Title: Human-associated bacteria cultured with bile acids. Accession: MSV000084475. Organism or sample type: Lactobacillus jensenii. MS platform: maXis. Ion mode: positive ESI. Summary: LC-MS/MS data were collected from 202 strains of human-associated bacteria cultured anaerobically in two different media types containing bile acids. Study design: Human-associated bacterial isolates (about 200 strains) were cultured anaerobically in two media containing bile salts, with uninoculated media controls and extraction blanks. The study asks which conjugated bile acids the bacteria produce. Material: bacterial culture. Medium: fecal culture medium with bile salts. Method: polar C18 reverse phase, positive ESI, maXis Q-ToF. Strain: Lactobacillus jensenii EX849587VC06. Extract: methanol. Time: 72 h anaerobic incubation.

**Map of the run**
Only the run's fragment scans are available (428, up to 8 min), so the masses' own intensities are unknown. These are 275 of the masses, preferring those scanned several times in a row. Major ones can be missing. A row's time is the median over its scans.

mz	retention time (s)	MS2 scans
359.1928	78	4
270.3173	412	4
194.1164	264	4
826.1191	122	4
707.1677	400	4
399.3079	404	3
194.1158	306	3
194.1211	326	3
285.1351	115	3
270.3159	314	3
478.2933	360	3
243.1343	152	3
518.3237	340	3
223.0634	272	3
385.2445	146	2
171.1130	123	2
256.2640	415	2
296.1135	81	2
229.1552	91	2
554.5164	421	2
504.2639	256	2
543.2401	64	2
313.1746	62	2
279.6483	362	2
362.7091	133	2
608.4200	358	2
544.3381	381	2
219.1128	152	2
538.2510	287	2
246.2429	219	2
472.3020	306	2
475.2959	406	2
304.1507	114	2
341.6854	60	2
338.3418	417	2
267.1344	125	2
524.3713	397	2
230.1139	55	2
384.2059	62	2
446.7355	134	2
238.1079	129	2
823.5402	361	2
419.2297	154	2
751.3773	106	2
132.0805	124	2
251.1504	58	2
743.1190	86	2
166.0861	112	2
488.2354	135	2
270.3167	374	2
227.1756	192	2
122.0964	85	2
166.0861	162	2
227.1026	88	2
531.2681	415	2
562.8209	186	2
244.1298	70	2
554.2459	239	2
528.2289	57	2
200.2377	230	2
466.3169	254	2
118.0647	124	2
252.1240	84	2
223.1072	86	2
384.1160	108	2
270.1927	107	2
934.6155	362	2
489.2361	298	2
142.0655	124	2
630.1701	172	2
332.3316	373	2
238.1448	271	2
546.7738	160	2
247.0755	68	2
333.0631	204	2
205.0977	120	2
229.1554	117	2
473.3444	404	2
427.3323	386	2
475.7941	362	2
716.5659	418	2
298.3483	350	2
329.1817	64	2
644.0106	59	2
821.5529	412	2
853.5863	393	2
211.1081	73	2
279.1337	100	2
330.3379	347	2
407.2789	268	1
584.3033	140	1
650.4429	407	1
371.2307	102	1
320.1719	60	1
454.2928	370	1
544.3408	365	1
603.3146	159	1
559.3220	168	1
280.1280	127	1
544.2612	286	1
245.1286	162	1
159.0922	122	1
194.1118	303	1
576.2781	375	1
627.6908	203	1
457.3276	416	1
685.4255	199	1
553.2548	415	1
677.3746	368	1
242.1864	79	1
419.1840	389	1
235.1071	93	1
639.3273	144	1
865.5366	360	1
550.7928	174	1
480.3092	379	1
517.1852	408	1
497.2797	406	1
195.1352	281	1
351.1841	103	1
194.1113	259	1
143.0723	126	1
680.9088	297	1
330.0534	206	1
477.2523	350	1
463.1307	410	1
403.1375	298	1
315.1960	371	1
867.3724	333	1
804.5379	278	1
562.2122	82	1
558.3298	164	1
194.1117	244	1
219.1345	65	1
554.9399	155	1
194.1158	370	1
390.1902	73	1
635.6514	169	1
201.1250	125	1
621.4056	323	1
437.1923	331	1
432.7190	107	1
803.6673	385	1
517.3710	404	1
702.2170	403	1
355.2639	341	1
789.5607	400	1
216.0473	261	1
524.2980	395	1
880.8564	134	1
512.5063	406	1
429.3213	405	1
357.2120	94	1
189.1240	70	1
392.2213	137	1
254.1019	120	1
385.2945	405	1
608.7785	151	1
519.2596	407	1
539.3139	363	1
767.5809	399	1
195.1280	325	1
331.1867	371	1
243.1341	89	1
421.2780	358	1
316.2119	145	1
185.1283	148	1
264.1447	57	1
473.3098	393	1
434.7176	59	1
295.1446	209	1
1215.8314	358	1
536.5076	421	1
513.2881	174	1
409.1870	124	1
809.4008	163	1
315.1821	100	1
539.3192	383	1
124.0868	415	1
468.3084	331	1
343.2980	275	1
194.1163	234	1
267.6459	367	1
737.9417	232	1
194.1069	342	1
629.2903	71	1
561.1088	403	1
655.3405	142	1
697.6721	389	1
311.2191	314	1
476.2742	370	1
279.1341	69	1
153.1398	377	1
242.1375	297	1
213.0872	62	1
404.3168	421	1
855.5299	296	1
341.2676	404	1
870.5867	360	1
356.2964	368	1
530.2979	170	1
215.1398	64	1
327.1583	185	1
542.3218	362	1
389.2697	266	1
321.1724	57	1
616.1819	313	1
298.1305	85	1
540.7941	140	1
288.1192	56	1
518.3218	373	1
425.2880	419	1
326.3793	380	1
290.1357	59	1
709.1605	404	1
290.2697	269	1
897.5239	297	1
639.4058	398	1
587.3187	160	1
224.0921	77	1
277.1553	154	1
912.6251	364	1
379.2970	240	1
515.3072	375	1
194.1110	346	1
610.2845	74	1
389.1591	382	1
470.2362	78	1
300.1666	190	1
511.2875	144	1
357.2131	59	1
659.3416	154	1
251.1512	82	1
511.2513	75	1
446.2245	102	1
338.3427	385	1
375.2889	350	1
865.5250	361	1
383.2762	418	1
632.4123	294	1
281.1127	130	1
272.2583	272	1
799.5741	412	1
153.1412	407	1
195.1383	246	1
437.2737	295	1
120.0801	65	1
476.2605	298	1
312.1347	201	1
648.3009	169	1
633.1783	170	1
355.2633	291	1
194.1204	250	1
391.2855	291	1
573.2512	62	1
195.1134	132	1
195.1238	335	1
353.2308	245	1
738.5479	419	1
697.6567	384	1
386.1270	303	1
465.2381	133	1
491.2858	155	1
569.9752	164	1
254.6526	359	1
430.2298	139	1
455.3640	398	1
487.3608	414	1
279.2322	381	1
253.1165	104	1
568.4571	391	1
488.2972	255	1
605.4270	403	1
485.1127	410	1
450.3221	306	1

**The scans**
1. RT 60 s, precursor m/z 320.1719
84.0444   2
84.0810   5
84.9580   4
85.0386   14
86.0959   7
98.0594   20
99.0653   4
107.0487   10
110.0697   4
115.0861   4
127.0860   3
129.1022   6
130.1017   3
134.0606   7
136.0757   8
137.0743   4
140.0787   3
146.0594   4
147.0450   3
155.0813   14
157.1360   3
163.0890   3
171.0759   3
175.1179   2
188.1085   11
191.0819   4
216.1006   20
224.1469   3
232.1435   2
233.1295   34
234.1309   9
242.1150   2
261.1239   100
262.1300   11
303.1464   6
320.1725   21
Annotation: Tentatively N=C(N)NCCCC1NC(=O)C(Cc2ccc(O)cc2)NC1=O or a related isomer (C15H21N5O3, [M+H]+). Estimated probability 0.60.
Assigned peaks:
84.0810: C5H10N+
85.0386: C3H5N2O+
86.0959: C5H12N+
98.0594: C5H8NO+
107.0487: C7H7O+
129.1022: C6H13N2O+
134.0606: C8H8NO+
136.0757: C8H10NO+
146.0594: C9H8NO+
155.0813: C7H11N2O2+
191.0819: C10H11N2O2+
233.1295: C13H17N2O2+ (C2H5N3O lost)
261.1239: C14H17N2O3+ (CH5N3 lost)
303.1464: C15H19N4O3+ (NH3 lost)
320.1725: C15H22N5O3+ (precursor)

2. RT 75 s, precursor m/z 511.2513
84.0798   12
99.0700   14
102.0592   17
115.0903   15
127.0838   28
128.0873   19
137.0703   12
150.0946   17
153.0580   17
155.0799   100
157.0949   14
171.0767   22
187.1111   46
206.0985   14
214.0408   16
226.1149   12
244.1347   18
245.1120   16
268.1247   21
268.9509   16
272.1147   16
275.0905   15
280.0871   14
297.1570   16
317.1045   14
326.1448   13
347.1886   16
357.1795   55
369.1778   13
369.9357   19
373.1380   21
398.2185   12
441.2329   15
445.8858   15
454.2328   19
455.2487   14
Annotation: Tentatively CC(NC(=O)C1CCCN1C(=O)CNC(=O)C1CC(O)CN1C(=O)C1CCCN1C(=O)CN)C(=O)O or a related isomer (C22H34N6O8, [M+H]+). Estimated probability 0.52. Class: Polypeptides. A better scan would help confirm this.
Assigned peaks:
84.0798: C5H10N+
137.0703: C7H9N2O+
153.0580: C11H7N+•
155.0799: C5H9N5O+•
171.0767: C7H11N2O3+
187.1111: C13H15O+
226.1149: C5H16N5O5+
245.1120: C10H17N2O5+
268.1247: C7H18N5O6+
272.1147: C13H14N5O2+
275.0905: C15H15O5+
326.1448: C13H20N5O5+
347.1886: C9H27N6O8+
357.1795: C20H25N2O4+
373.1380: C19H21N2O6+
441.2329: C20H33N4O7+ (C2H2N2O lost)
455.2487: C21H35N4O7+ (CN2O lost)

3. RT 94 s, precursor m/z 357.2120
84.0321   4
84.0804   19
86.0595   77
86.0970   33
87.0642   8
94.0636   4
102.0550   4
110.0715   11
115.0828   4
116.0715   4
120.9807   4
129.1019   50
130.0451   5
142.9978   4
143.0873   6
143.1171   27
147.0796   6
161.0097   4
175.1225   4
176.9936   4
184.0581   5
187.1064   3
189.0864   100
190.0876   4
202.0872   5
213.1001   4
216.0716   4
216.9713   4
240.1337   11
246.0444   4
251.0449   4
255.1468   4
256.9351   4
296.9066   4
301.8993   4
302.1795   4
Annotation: Tentatively Ile-Pro-Gln, CCC(C)C(N)C(=O)N1CCCC1C(=O)NC(CCC(N)=O)C(=O)O or a related isomer (C16H28N4O5, [M+H]+). A better scan would help confirm this. Estimated probability 0.51.
Chance of each structure for C16H28N4O5 [M+H]+:
Ile-Pro-Gln, CCC(C)C(N)C(=O)N1CCCC1C(=O)NC(CCC(N)=O)C(=O)O: 0.28
Leu-Pro-Gln, CC(C)CC(N)C(=O)N1CCCC1C(=O)NC(CCC(N)=O)C(=O)O: 0.14
other: 0.58
Assigned peaks:
84.0804: C5H10N+
86.0595: C4H8NO+
86.0970: C5H12N+
110.0715: C5H8N3+
129.1019: C6H13N2O+
143.1171: C7H15N2O+
147.0796: C10H11O+
189.0864: C7H13N2O4+
240.1337: C11H18N3O3+

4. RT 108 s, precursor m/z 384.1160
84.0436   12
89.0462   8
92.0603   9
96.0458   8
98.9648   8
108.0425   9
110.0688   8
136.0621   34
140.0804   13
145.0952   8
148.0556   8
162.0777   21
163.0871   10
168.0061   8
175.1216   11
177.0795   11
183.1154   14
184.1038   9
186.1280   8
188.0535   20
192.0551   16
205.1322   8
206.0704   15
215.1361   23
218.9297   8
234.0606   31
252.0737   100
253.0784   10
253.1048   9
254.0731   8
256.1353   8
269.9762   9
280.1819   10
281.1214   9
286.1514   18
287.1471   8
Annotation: Tentatively S-N6-succinyladenosine, O=C(O)CC(Nc1ncnc2c1ncn2C1OC(CO)C(O)C1O)C(=O)O (C14H17N5O8, [M+H]+). Estimated probability 0.53. Class: Purine nucleosides.
Chance of each structure for C14H17N5O8 [M+H]+:
S-N6-succinyladenosine, O=C(O)CC(Nc1ncnc2c1ncn2C1OC(CO)C(O)C1O)C(=O)O: 0.53
other: 0.47
Assigned peaks:
84.0436: C4H6NO+
136.0621: C5H6N5+
162.0777: C7H8N5+
163.0871: C9H11N2O+
188.0535: C5H8N4O4+•
206.0704: C13H8N3+
254.0731: C5H12N5O7+

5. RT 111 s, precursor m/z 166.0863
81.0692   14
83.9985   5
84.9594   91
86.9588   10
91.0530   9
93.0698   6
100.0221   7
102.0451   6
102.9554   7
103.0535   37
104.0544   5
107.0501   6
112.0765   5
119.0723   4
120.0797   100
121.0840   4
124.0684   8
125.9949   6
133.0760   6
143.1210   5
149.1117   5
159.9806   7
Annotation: Likely Phenylalanine, NC(Cc1ccccc1)C(=O)O (C9H11NO2, [M+H]+). A better scan would help confirm this. Estimated probability 0.82.
Chance of each structure for C9H11NO2 [M+H]+:
Phenylalanine, NC(Cc1ccccc1)C(=O)O: 0.82
other: 0.18
Assigned peaks:
81.0692: C6H9+ (C3H3NO2 lost)
93.0698: C7H9+ from *Cc1ccccc1
103.0535: C8H7+ (CH5NO2 lost)
112.0765: C6H10NO+ (C3H2O lost)
120.0797: C8H10N+ phenylalanine immonium

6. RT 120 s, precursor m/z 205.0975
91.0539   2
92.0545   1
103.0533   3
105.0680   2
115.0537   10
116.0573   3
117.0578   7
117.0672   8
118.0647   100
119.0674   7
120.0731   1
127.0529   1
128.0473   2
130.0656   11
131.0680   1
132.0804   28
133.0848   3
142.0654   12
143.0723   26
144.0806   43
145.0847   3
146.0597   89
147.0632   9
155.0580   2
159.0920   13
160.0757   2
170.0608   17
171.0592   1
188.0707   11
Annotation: [M+H]+ of Tryptophan (C11H12N2O2); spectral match. NC(Cc1c[nH]c2ccccc12)C(=O)O. (Organoheterocyclic compounds / Indoles and derivatives).
Assigned peaks:
91.0539: C7H7+
115.0537: C9H7+ (C2H6N2O2 lost)
118.0647: C8H8N+ from *c1c[nH]c2ccccc12
130.0656: C9H8N+ indolylmethyl (quinolinium)
132.0804: C9H10N+ from *Cc1c[nH]c2ccccc12
142.0654: C10H8N+ (CH5NO2 lost)
143.0723: C10H9N+•
144.0806: C10H10N+ (CH3NO2 lost)
146.0597: C9H8NO+ (C2H5NO lost)
159.0920: C10H11N2+ tryptophan immonium
170.0608: C11H8NO+ (H2O + NH3 lost)
188.0707: C11H10NO2+ (NH3 lost)

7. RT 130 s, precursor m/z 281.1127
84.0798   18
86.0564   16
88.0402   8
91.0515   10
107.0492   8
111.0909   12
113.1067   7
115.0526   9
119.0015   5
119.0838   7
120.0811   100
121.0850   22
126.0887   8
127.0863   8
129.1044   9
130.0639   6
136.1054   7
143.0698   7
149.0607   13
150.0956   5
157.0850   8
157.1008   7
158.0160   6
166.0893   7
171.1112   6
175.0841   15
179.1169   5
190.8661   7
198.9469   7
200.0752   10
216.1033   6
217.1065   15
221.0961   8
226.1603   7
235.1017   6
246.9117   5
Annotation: Tentatively Asp-Phe, NC(CC(=O)O)C(=O)NC(Cc1ccccc1)C(=O)O or a related isomer (C13H16N2O5, [M+H]+). Estimated probability 0.58.
Assigned peaks:
84.0798: C5H10N+
107.0492: C7H7O+
111.0909: C6H11N2+
113.1067: C6H13N2+
120.0811: C8H10N+
127.0863: C6H11N2O+
143.0698: C7H11O3+
157.0850: C8H13O3+
157.1008: C12H13+
179.1169: C10H15N2O+

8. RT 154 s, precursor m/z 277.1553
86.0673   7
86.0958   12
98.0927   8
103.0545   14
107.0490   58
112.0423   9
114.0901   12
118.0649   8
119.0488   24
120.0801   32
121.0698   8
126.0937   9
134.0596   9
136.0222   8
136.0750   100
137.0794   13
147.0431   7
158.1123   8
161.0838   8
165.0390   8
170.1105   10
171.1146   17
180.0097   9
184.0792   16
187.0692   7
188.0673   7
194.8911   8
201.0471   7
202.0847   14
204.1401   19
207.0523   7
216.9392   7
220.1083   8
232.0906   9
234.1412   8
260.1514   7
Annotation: Tentatively Cyclo(Tyr-Leu), CC(C)CC1NC(=O)C(Cc2ccc(O)cc2)NC1=O or a related isomer (C15H20N2O3, [M+H]+). Estimated probability 0.65. Class: Carboxylic acids and derivatives.
Chance of each structure for C15H20N2O3 [M+H]+:
Cyclo(Tyr-Leu), CC(C)CC1NC(=O)C(Cc2ccc(O)cc2)NC1=O: 0.47
CCC(C)C1NC(=O)C(Cc2ccc(O)cc2)NC1=O: 0.09
other: 0.44
Assigned peaks:
86.0958: C5H12N+
103.0545: C8H7+
107.0490: C7H7O+
118.0649: C8H8N+
119.0488: C8H7O+
120.0801: C8H10N+
134.0596: C8H8NO+
136.0750: C8H10NO+
147.0431: C9H7O2+

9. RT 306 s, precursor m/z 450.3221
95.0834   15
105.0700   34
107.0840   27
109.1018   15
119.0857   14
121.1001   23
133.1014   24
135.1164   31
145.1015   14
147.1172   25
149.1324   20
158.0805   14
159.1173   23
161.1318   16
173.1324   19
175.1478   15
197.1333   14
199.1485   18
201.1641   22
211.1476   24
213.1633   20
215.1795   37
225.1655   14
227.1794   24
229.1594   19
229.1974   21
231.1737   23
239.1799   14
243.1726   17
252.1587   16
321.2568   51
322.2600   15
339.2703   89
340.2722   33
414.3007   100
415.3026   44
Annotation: glycodeoxycholic acid, C26H43NO5, [M+H]+, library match (level 2). SMILES CC(CCC(=O)NCC(=O)O)C1CCC2C3CCC4CC(O)CCC4(C)C3CC(O)C12C. Belongs to Steroids and steroid derivatives.
Assigned peaks:
109.1018: C8H13+
119.0857: C9H11+
121.1001: C9H13+
133.1014: C10H13+
135.1164: C10H15+
145.1015: C11H13+
147.1172: C11H15+
149.1324: C11H17+
158.0805: C7H12NO3+ from *C(C)CCC(=O)NCC(=O)O
159.1173: C12H15+
161.1318: C12H17+
173.1324: C13H17+
175.1478: C13H19+
199.1485: C15H19+
201.1641: C15H21+
211.1476: C16H19+
213.1633: C16H21+
215.1795: C16H23+
227.1794: C17H23+
229.1594: C16H21O+
231.1737: C16H23O+
239.1799: C18H23+
252.1587: C14H22NO3+
321.2568: C24H33+
414.3007: C26H40NO3+ (2 H2O lost)

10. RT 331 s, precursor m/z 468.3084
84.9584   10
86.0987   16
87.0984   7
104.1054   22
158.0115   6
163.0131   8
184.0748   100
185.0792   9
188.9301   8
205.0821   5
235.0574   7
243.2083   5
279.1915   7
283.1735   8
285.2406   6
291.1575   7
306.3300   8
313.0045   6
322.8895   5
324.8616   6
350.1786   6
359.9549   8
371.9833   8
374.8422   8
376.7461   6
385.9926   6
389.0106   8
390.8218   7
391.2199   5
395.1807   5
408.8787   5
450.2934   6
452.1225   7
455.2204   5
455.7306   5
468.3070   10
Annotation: Fragments are those of a lysophosphatidylcholine. Mass fits LPC 14:0, C22H46NO7P, as [M+H]+.
Assigned peaks:
184.0748: C12H10NO+
285.2406: C17H33O3+
468.3070: C22H47NO7P+ (precursor)

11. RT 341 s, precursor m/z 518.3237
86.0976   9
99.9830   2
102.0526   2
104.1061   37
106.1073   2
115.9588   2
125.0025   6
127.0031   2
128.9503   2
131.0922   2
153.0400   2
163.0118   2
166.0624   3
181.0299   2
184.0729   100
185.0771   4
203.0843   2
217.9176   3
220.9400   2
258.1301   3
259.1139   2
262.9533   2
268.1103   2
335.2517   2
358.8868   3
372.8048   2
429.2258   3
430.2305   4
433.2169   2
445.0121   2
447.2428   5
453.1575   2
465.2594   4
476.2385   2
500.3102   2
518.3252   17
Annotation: Fragments are those of a lysophosphatidylcholine. Mass fits LPC 18:3, C26H48NO7P, as [M+H]+.
Assigned peaks:
104.1061: C5H14NO+
184.0729: C5H15NO4P+
518.3252: C26H49NO7P+ (precursor)

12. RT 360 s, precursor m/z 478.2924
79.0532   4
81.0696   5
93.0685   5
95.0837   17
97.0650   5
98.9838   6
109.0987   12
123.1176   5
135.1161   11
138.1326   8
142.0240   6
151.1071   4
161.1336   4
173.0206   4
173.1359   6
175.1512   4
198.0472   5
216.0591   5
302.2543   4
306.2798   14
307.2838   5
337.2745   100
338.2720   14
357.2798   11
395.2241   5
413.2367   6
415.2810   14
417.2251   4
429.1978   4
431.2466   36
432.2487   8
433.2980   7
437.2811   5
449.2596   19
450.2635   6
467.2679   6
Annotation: Level 3: LPE 18:2 | C23H44NO7P | [M+H]+. Double-bond position and branching are not determined.
Assigned peaks:
79.0532: C6H7+
81.0696: C6H9+
97.0650: C6H9O+
98.9838: H4O4P+
123.1176: C9H15+
135.1161: C10H15+
173.0206: C3H10O6P+
306.2798: C20H36NO+
337.2745: C21H37O3+

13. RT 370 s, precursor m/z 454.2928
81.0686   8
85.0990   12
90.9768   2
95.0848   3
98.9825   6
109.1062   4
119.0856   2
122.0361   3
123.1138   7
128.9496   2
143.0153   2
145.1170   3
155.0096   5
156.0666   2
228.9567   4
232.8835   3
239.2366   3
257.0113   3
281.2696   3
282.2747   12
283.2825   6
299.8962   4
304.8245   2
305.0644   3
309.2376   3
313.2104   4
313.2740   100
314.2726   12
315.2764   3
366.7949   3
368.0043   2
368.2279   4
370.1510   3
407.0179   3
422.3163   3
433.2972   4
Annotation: LPE 16:0, C21H44NO7P, [M+H]+; lysophosphatidylethanolamine by its class-specific fragments.
Assigned peaks:
155.0096: C3H8O5P+
313.2740: C19H37O3+

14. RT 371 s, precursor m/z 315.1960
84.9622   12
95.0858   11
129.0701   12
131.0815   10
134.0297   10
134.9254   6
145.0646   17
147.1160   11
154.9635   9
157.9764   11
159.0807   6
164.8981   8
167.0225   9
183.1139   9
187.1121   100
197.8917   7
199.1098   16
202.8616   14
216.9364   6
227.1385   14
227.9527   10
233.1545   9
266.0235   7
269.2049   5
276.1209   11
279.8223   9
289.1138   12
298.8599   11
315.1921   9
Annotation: Likely CC(C)c1ccc2c(c1)C(=O)CC1C(C)(C(=O)O)CCCC21C or a close isomer (C20H26O3, [M+H]+). Estimated probability 0.76.
Chance of each structure for C20H26O3 [M+H]+:
CC(C)c1ccc2c(c1)C(=O)CC1C(C)(C(=O)O)CCCC21C: 0.47
CCc1c(C)ccc2c1C(=O)CC1C(C)(C(=O)O)CCCC21C: 0.04
other: 0.49
Assigned peaks:
95.0858: C7H11+
129.0701: C10H9+
145.0646: C10H9O+
147.1160: C11H15+
159.0807: C11H11O+
187.1121: C13H15O+
233.1545: C15H21O2+ (C5H6O lost)
315.1921: C20H27O3+ (precursor)

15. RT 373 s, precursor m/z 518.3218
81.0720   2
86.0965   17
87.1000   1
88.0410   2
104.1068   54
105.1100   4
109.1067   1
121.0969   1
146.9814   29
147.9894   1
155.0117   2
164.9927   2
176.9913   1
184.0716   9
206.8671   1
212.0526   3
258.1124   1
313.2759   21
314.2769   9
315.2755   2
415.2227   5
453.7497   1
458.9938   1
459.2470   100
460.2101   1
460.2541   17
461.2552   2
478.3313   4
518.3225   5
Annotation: [M+Na]+ of C24H50NO7P. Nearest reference: LPC 16:0; the fit is partial. The spectrum gives chain length, not branching or attachment site.
Assigned peaks:
86.0965: C5H12N+
104.1068: C5H14NO+
146.9814: C2H5NaO4P+
176.9913: C3H7NaO5P+
313.2759: C22H35N+•
415.2227: C19H37NaO6P+
459.2470: C21H41NaO7P+ (C3H9N lost)
518.3225: C24H50NNaO7P+ (precursor)

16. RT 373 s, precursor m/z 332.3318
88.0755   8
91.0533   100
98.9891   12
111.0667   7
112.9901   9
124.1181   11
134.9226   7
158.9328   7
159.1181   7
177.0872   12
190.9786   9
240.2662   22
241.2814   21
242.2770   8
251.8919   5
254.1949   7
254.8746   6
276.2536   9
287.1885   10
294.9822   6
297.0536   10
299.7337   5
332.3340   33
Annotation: Likely Benzyl-dimethyl-tetradecylammonium, CCCCCCCCCCCCCC[N+](C)(C)Cc1ccccc1 or a close isomer (C23H42N, [M]+). Estimated probability 0.75. Class: Benzene and substituted derivatives.
Chance of each structure:
Benzyl-dimethyl-tetradecylammonium, CCCCCCCCCCCCCC[N+](C)(C)Cc1ccccc1 as [M]+: 0.34
N-benzylhexadecan-1-amine, CCCCCCCCCCCCCCCCNCc1ccccc1 as [M+H]+: 0.04
Piptamine(antibiotic), CCCCCCCCCCCCCCCN(C)Cc1ccccc1 as [M+H]+: 0.04
other: 0.58
Assigned peaks:
91.0533: C7H7+
332.3340: C23H42N+ (precursor)

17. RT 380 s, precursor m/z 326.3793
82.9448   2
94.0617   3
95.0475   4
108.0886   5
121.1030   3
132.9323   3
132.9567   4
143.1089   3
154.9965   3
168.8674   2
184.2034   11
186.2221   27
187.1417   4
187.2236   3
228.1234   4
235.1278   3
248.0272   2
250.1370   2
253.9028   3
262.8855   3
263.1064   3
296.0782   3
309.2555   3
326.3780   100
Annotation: Tentatively Didecyl-dimethylammonium, CCCCCCCCCC[N+](C)(C)CCCCCCCCCC or a related isomer (C22H48N, [M]+).

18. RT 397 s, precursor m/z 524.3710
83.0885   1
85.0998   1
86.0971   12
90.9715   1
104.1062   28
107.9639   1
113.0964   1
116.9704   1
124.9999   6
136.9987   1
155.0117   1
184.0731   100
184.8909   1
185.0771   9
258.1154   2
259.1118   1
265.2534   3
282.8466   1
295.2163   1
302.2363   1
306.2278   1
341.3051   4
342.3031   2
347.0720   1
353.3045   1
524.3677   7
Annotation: Lipid: LPC 18:0 (C26H54NO7P, [M+H]+).
Assigned peaks:
86.0971: C5H12N+
104.1062: C5H14NO+
124.9999: C2H6O4P+
184.0731: C5H15NO4P+
524.3677: C26H55NO7P+ (precursor)

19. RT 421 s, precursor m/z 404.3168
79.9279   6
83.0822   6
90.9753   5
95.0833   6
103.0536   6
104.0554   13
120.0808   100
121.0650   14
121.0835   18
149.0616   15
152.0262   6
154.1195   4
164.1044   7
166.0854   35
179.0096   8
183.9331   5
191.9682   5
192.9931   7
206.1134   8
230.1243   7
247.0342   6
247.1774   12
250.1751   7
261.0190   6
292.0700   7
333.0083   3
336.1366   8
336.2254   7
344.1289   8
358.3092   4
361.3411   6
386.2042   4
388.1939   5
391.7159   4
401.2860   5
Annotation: Likely Phe-C16:0, CCCCCCCCCCCCCCCC(=O)NC(Cc1ccccc1)C(=O)O or a close isomer (C25H41NO3, [M+H]+). Estimated probability 0.76. Class: Carboxylic acids and derivatives.
Chance of each structure for C25H41NO3 [M+H]+:
Phe-C16:0, CCCCCCCCCCCCCCCC(=O)NC(Cc1ccccc1)C(=O)O: 0.47
PABA-C18:0, CCCCCCCCCCCCCCCCCC(=O)Nc1ccc(C(=O)O)cc1: 0.07
other: 0.46
Assigned peaks:
103.0536: C8H7+
120.0808: C8H10N+
121.0650: C8H9O+
166.0854: C9H12NO2+
358.3092: C24H40NO+ (CH2O2 lost)

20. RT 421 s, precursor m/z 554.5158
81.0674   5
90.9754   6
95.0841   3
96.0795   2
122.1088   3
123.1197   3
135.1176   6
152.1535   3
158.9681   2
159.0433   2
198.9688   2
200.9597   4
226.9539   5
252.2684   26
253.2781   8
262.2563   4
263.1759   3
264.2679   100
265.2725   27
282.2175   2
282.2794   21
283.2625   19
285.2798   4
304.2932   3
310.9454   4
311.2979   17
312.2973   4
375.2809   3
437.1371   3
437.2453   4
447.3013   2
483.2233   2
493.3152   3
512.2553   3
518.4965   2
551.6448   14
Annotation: Probably Cer 34:1;O3, C34H67NO4, as [M+H]+. Estimated probability 0.76.
Assigned peaks:
135.1176: C10H15+
252.2684: C17H34N+
264.2679: C18H34N+
282.2794: C18H36NO+
283.2625: C18H35O2+

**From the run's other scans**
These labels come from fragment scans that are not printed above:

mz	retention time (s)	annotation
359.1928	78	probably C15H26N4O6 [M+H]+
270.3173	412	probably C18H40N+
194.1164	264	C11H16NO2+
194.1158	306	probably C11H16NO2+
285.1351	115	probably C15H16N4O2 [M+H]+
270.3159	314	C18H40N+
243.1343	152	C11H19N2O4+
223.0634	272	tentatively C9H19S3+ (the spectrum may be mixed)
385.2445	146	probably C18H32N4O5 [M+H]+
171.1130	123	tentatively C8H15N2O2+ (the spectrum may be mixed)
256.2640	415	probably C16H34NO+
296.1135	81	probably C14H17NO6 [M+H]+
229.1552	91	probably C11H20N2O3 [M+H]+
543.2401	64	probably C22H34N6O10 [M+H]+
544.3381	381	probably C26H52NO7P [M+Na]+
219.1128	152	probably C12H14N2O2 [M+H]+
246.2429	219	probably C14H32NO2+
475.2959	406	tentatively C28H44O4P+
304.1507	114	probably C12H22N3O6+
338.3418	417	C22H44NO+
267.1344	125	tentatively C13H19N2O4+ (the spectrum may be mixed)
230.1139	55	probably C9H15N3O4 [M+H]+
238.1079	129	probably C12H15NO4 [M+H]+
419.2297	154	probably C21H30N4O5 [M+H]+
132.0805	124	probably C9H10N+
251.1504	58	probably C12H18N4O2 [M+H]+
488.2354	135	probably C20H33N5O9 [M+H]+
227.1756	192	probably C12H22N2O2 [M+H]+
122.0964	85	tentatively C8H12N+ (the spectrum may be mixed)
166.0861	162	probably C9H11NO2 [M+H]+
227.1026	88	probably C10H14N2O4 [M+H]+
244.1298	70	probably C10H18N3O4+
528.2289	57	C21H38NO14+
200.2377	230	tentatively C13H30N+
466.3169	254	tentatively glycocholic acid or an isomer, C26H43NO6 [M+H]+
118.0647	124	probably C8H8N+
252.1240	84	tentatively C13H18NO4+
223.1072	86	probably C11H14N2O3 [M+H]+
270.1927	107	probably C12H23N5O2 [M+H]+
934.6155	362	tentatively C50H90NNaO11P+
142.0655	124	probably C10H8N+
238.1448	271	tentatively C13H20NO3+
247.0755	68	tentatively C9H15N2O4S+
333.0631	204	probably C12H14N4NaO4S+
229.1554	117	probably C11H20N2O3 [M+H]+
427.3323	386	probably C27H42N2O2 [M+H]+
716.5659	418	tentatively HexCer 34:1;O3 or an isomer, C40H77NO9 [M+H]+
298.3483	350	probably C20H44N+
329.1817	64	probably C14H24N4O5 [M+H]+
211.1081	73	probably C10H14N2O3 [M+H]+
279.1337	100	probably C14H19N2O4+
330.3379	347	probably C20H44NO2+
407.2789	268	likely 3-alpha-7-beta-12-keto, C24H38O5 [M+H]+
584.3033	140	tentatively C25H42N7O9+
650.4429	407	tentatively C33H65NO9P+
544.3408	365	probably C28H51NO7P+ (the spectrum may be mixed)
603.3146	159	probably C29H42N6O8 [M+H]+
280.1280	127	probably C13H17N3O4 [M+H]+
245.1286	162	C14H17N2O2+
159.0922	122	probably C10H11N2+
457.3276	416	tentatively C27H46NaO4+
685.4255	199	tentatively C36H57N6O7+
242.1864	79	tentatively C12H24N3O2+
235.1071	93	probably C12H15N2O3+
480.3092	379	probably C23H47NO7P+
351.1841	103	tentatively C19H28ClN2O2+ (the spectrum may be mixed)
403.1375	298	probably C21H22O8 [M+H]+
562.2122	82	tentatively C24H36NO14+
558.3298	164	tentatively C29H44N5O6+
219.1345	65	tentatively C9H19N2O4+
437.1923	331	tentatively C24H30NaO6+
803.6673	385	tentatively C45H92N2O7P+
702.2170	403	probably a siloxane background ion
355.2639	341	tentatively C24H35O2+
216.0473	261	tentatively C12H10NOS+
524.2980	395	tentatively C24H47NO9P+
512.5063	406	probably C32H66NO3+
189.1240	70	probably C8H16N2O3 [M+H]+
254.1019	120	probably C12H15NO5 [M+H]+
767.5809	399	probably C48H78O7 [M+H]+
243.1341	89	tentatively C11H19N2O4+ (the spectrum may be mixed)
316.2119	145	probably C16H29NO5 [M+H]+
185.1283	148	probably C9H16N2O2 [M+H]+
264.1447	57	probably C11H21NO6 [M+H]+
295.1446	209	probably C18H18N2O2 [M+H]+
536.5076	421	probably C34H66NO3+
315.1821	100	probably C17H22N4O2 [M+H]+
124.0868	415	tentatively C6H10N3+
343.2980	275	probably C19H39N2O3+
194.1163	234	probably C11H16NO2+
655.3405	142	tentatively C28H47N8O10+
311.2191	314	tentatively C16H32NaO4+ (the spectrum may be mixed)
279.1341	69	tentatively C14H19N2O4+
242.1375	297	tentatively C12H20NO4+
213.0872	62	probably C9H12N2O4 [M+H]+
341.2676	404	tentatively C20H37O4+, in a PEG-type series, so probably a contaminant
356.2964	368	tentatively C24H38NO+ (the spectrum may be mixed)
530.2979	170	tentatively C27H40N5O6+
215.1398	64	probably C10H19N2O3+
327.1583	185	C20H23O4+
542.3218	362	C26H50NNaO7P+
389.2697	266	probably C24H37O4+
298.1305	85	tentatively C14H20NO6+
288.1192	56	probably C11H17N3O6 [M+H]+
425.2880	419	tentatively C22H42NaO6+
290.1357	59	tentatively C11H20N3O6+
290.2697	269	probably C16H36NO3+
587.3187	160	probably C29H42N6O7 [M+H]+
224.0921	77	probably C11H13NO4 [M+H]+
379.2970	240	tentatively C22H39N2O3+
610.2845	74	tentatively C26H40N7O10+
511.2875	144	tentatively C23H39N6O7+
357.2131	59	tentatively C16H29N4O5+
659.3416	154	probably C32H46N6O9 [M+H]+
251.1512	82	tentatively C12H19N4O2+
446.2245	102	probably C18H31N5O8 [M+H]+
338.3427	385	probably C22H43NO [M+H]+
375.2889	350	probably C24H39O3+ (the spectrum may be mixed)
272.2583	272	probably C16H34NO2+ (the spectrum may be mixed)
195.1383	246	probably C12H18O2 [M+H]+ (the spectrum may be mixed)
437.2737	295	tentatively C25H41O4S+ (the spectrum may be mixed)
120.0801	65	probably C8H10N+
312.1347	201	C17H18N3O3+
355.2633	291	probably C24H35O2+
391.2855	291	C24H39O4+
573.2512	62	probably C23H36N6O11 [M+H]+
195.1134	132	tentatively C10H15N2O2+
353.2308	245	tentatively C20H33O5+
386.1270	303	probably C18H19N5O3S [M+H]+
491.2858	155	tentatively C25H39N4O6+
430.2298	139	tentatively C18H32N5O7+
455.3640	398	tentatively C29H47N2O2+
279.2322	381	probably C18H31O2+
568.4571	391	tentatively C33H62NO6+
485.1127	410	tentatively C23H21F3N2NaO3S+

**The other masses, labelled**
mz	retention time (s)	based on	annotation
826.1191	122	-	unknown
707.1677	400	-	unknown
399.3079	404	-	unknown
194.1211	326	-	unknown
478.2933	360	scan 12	LPE 18:2, C23H44NO7P [M+H]+
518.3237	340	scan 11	LPC 18:3, C26H48NO7P [M+H]+
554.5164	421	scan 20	likely Cer 34:1;O3, C34H67NO4 [M+H]+
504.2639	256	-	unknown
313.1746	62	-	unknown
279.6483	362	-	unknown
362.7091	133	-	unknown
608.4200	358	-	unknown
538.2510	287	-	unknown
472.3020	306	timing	probably [M+Na]+ of the molecule that gives 450.3221 (putatively glycodeoxycholic acid)
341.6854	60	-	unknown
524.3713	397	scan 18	LPC 18:0, C26H54NO7P [M+H]+
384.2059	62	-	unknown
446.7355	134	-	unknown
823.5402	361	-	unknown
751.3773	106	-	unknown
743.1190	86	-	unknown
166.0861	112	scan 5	likely Phenylalanine, C9H11NO2 [M+H]+
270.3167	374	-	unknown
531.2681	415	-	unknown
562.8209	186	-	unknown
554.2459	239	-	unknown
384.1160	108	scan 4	tentatively S-N6-succinyladenosine, C14H17N5O8 [M+H]+
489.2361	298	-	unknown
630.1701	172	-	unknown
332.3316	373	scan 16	likely Benzyl-dimethyl-tetradecylammonium or an isomer, C23H42N [M]+, usually a lab contaminant
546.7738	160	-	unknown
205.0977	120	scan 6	putatively Tryptophan, C11H12N2O2 [M+H]+
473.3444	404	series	probably an ethoxylated polymer, one of a series 44.026 Da apart in neutral mass
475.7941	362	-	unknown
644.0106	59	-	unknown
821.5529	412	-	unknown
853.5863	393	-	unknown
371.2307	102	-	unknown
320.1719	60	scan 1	tentatively N=C(N)NCCCC1NC(=O)C(Cc2ccc(O)cc2)NC1=O or an isomer, C15H21N5O3 [M+H]+
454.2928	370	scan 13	LPE 16:0, C21H44NO7P [M+H]+
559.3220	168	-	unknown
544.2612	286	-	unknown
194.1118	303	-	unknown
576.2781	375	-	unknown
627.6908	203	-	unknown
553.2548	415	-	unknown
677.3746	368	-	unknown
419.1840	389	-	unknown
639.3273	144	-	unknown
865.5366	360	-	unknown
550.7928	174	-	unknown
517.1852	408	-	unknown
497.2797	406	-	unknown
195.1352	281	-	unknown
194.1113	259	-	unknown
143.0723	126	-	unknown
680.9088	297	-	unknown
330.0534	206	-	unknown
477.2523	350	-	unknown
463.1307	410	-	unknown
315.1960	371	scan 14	likely CC(C)c1ccc2c(c1)C(=O)CC1C(C)(C(=O)O)CCCC21C or an isomer, C20H26O3 [M+H]+
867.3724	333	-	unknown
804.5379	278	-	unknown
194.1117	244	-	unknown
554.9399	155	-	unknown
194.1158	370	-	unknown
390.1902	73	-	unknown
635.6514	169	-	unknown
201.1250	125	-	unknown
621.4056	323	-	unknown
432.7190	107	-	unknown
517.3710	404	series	probably an ethoxylated polymer, one of a series 44.026 Da apart in neutral mass
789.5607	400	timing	probably [M+Na]+ of the molecule that gives 767.5809 (C48H78O7)
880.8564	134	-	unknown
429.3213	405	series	probably an ethoxylated polymer, one of a series 44.026 Da apart in neutral mass
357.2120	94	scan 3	tentatively Ile-Pro-Gln or an isomer, C16H28N4O5 [M+H]+
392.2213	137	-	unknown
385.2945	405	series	probably an ethoxylated polymer, one of a series 44.026 Da apart in neutral mass
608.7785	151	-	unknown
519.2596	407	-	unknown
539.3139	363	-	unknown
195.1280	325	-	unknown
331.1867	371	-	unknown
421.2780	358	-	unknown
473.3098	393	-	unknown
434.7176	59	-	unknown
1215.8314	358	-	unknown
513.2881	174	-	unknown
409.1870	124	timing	probably [2M+H]+ of the molecule that gives 205.0977 (putatively Tryptophan)
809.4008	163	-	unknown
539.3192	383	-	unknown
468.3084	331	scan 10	LPC 14:0, C22H46NO7P [M+H]+
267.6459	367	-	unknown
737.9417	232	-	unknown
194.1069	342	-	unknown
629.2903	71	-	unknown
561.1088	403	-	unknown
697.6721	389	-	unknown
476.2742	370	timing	probably [M+Na]+ of the molecule that gives 454.2928 (LPE 16:0)
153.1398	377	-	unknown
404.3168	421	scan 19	likely Phe-C16:0 or an isomer, C25H41NO3 [M+H]+
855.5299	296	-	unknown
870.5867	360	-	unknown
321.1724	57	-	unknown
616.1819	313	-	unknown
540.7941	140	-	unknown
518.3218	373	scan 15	tentatively LPC 16:0 or an isomer, C24H50NO7P [M+Na]+
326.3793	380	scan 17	tentatively Didecyl-dimethylammonium or an isomer, C22H48N [M]+, usually a lab contaminant
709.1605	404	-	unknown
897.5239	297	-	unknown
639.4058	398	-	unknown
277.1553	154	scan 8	tentatively Cyclo(Tyr-Leu) or an isomer, C15H20N2O3 [M+H]+
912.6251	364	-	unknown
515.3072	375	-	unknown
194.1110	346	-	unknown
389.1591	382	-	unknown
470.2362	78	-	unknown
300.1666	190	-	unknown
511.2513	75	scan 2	tentatively CC(NC(=O)C1CCCN1C(=O)CNC(=O)C1CC(O)CN1C(=O)C1CCCN1C(=O)CN)C(=O)O or an isomer, C22H34N6O8 [M+H]+
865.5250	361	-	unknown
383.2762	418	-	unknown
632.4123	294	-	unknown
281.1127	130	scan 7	tentatively Asp-Phe or an isomer, C13H16N2O5 [M+H]+
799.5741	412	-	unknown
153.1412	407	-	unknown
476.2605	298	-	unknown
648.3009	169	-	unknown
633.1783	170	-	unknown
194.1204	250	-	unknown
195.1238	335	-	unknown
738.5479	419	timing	probably [M+Na]+ of the molecule that gives 716.5659 (tentatively HexCer 34:1;O3 or an isomer)
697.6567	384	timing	probably [2M+Na]+ of the molecule that gives 338.3427 (C22H43NO)
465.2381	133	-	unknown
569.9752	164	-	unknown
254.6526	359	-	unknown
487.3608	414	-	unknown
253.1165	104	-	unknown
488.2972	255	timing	probably [M+Na]+ of the molecule that gives 466.3169 (tentatively glycocholic acid or an isomer)
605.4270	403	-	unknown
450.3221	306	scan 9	putatively glycodeoxycholic acid, C26H43NO5 [M+H]+

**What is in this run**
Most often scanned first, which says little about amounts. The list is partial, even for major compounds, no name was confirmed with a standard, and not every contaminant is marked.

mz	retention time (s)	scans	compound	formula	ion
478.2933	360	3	LPE 18:2	C23H44NO7P	[M+H]+
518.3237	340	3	LPC 18:3	C26H48NO7P	[M+H]+
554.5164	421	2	likely Cer 34:1;O3	C34H67NO4	[M+H]+
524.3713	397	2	LPC 18:0	C26H54NO7P	[M+H]+
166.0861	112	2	likely Phenylalanine	C9H11NO2	[M+H]+
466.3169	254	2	tentatively glycocholic acid or an isomer	C26H43NO6	[M+H]+
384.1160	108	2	tentatively S-N6-succinyladenosine	C14H17N5O8	[M+H]+
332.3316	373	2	likely Benzyl-dimethyl-tetradecylammonium or an isomer, usually a lab contaminant	C23H42N	[M]+
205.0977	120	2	putatively Tryptophan	C11H12N2O2	[M+H]+
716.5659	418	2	tentatively HexCer 34:1;O3 or an isomer	C40H77NO9	[M+H]+
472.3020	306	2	putatively glycodeoxycholic acid	C26H43NO5	probably [M+Na]+
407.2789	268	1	likely 3-alpha-7-beta-12-keto	C24H38O5	[M+H]+
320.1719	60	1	tentatively N=C(N)NCCCC1NC(=O)C(Cc2ccc(O)cc2)NC1=O or an isomer	C15H21N5O3	[M+H]+
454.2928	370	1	LPE 16:0	C21H44NO7P	[M+H]+
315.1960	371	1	likely CC(C)c1ccc2c(c1)C(=O)CC1C(C)(C(=O)O)CCCC21C or an isomer	C20H26O3	[M+H]+
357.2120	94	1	tentatively Ile-Pro-Gln or an isomer	C16H28N4O5	[M+H]+
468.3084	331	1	LPC 14:0	C22H46NO7P	[M+H]+
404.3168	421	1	likely Phe-C16:0 or an isomer	C25H41NO3	[M+H]+
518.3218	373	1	tentatively LPC 16:0 or an isomer	C24H50NO7P	[M+Na]+
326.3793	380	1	tentatively Didecyl-dimethylammonium or an isomer, usually a lab contaminant	C22H48N	[M]+
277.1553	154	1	tentatively Cyclo(Tyr-Leu) or an isomer	C15H20N2O3	[M+H]+
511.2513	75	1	tentatively CC(NC(=O)C1CCCN1C(=O)CNC(=O)C1CC(O)CN1C(=O)C1CCCN1C(=O)CN)C(=O)O or an isomer	C22H34N6O8	[M+H]+
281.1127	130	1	tentatively Asp-Phe or an isomer	C13H16N2O5	[M+H]+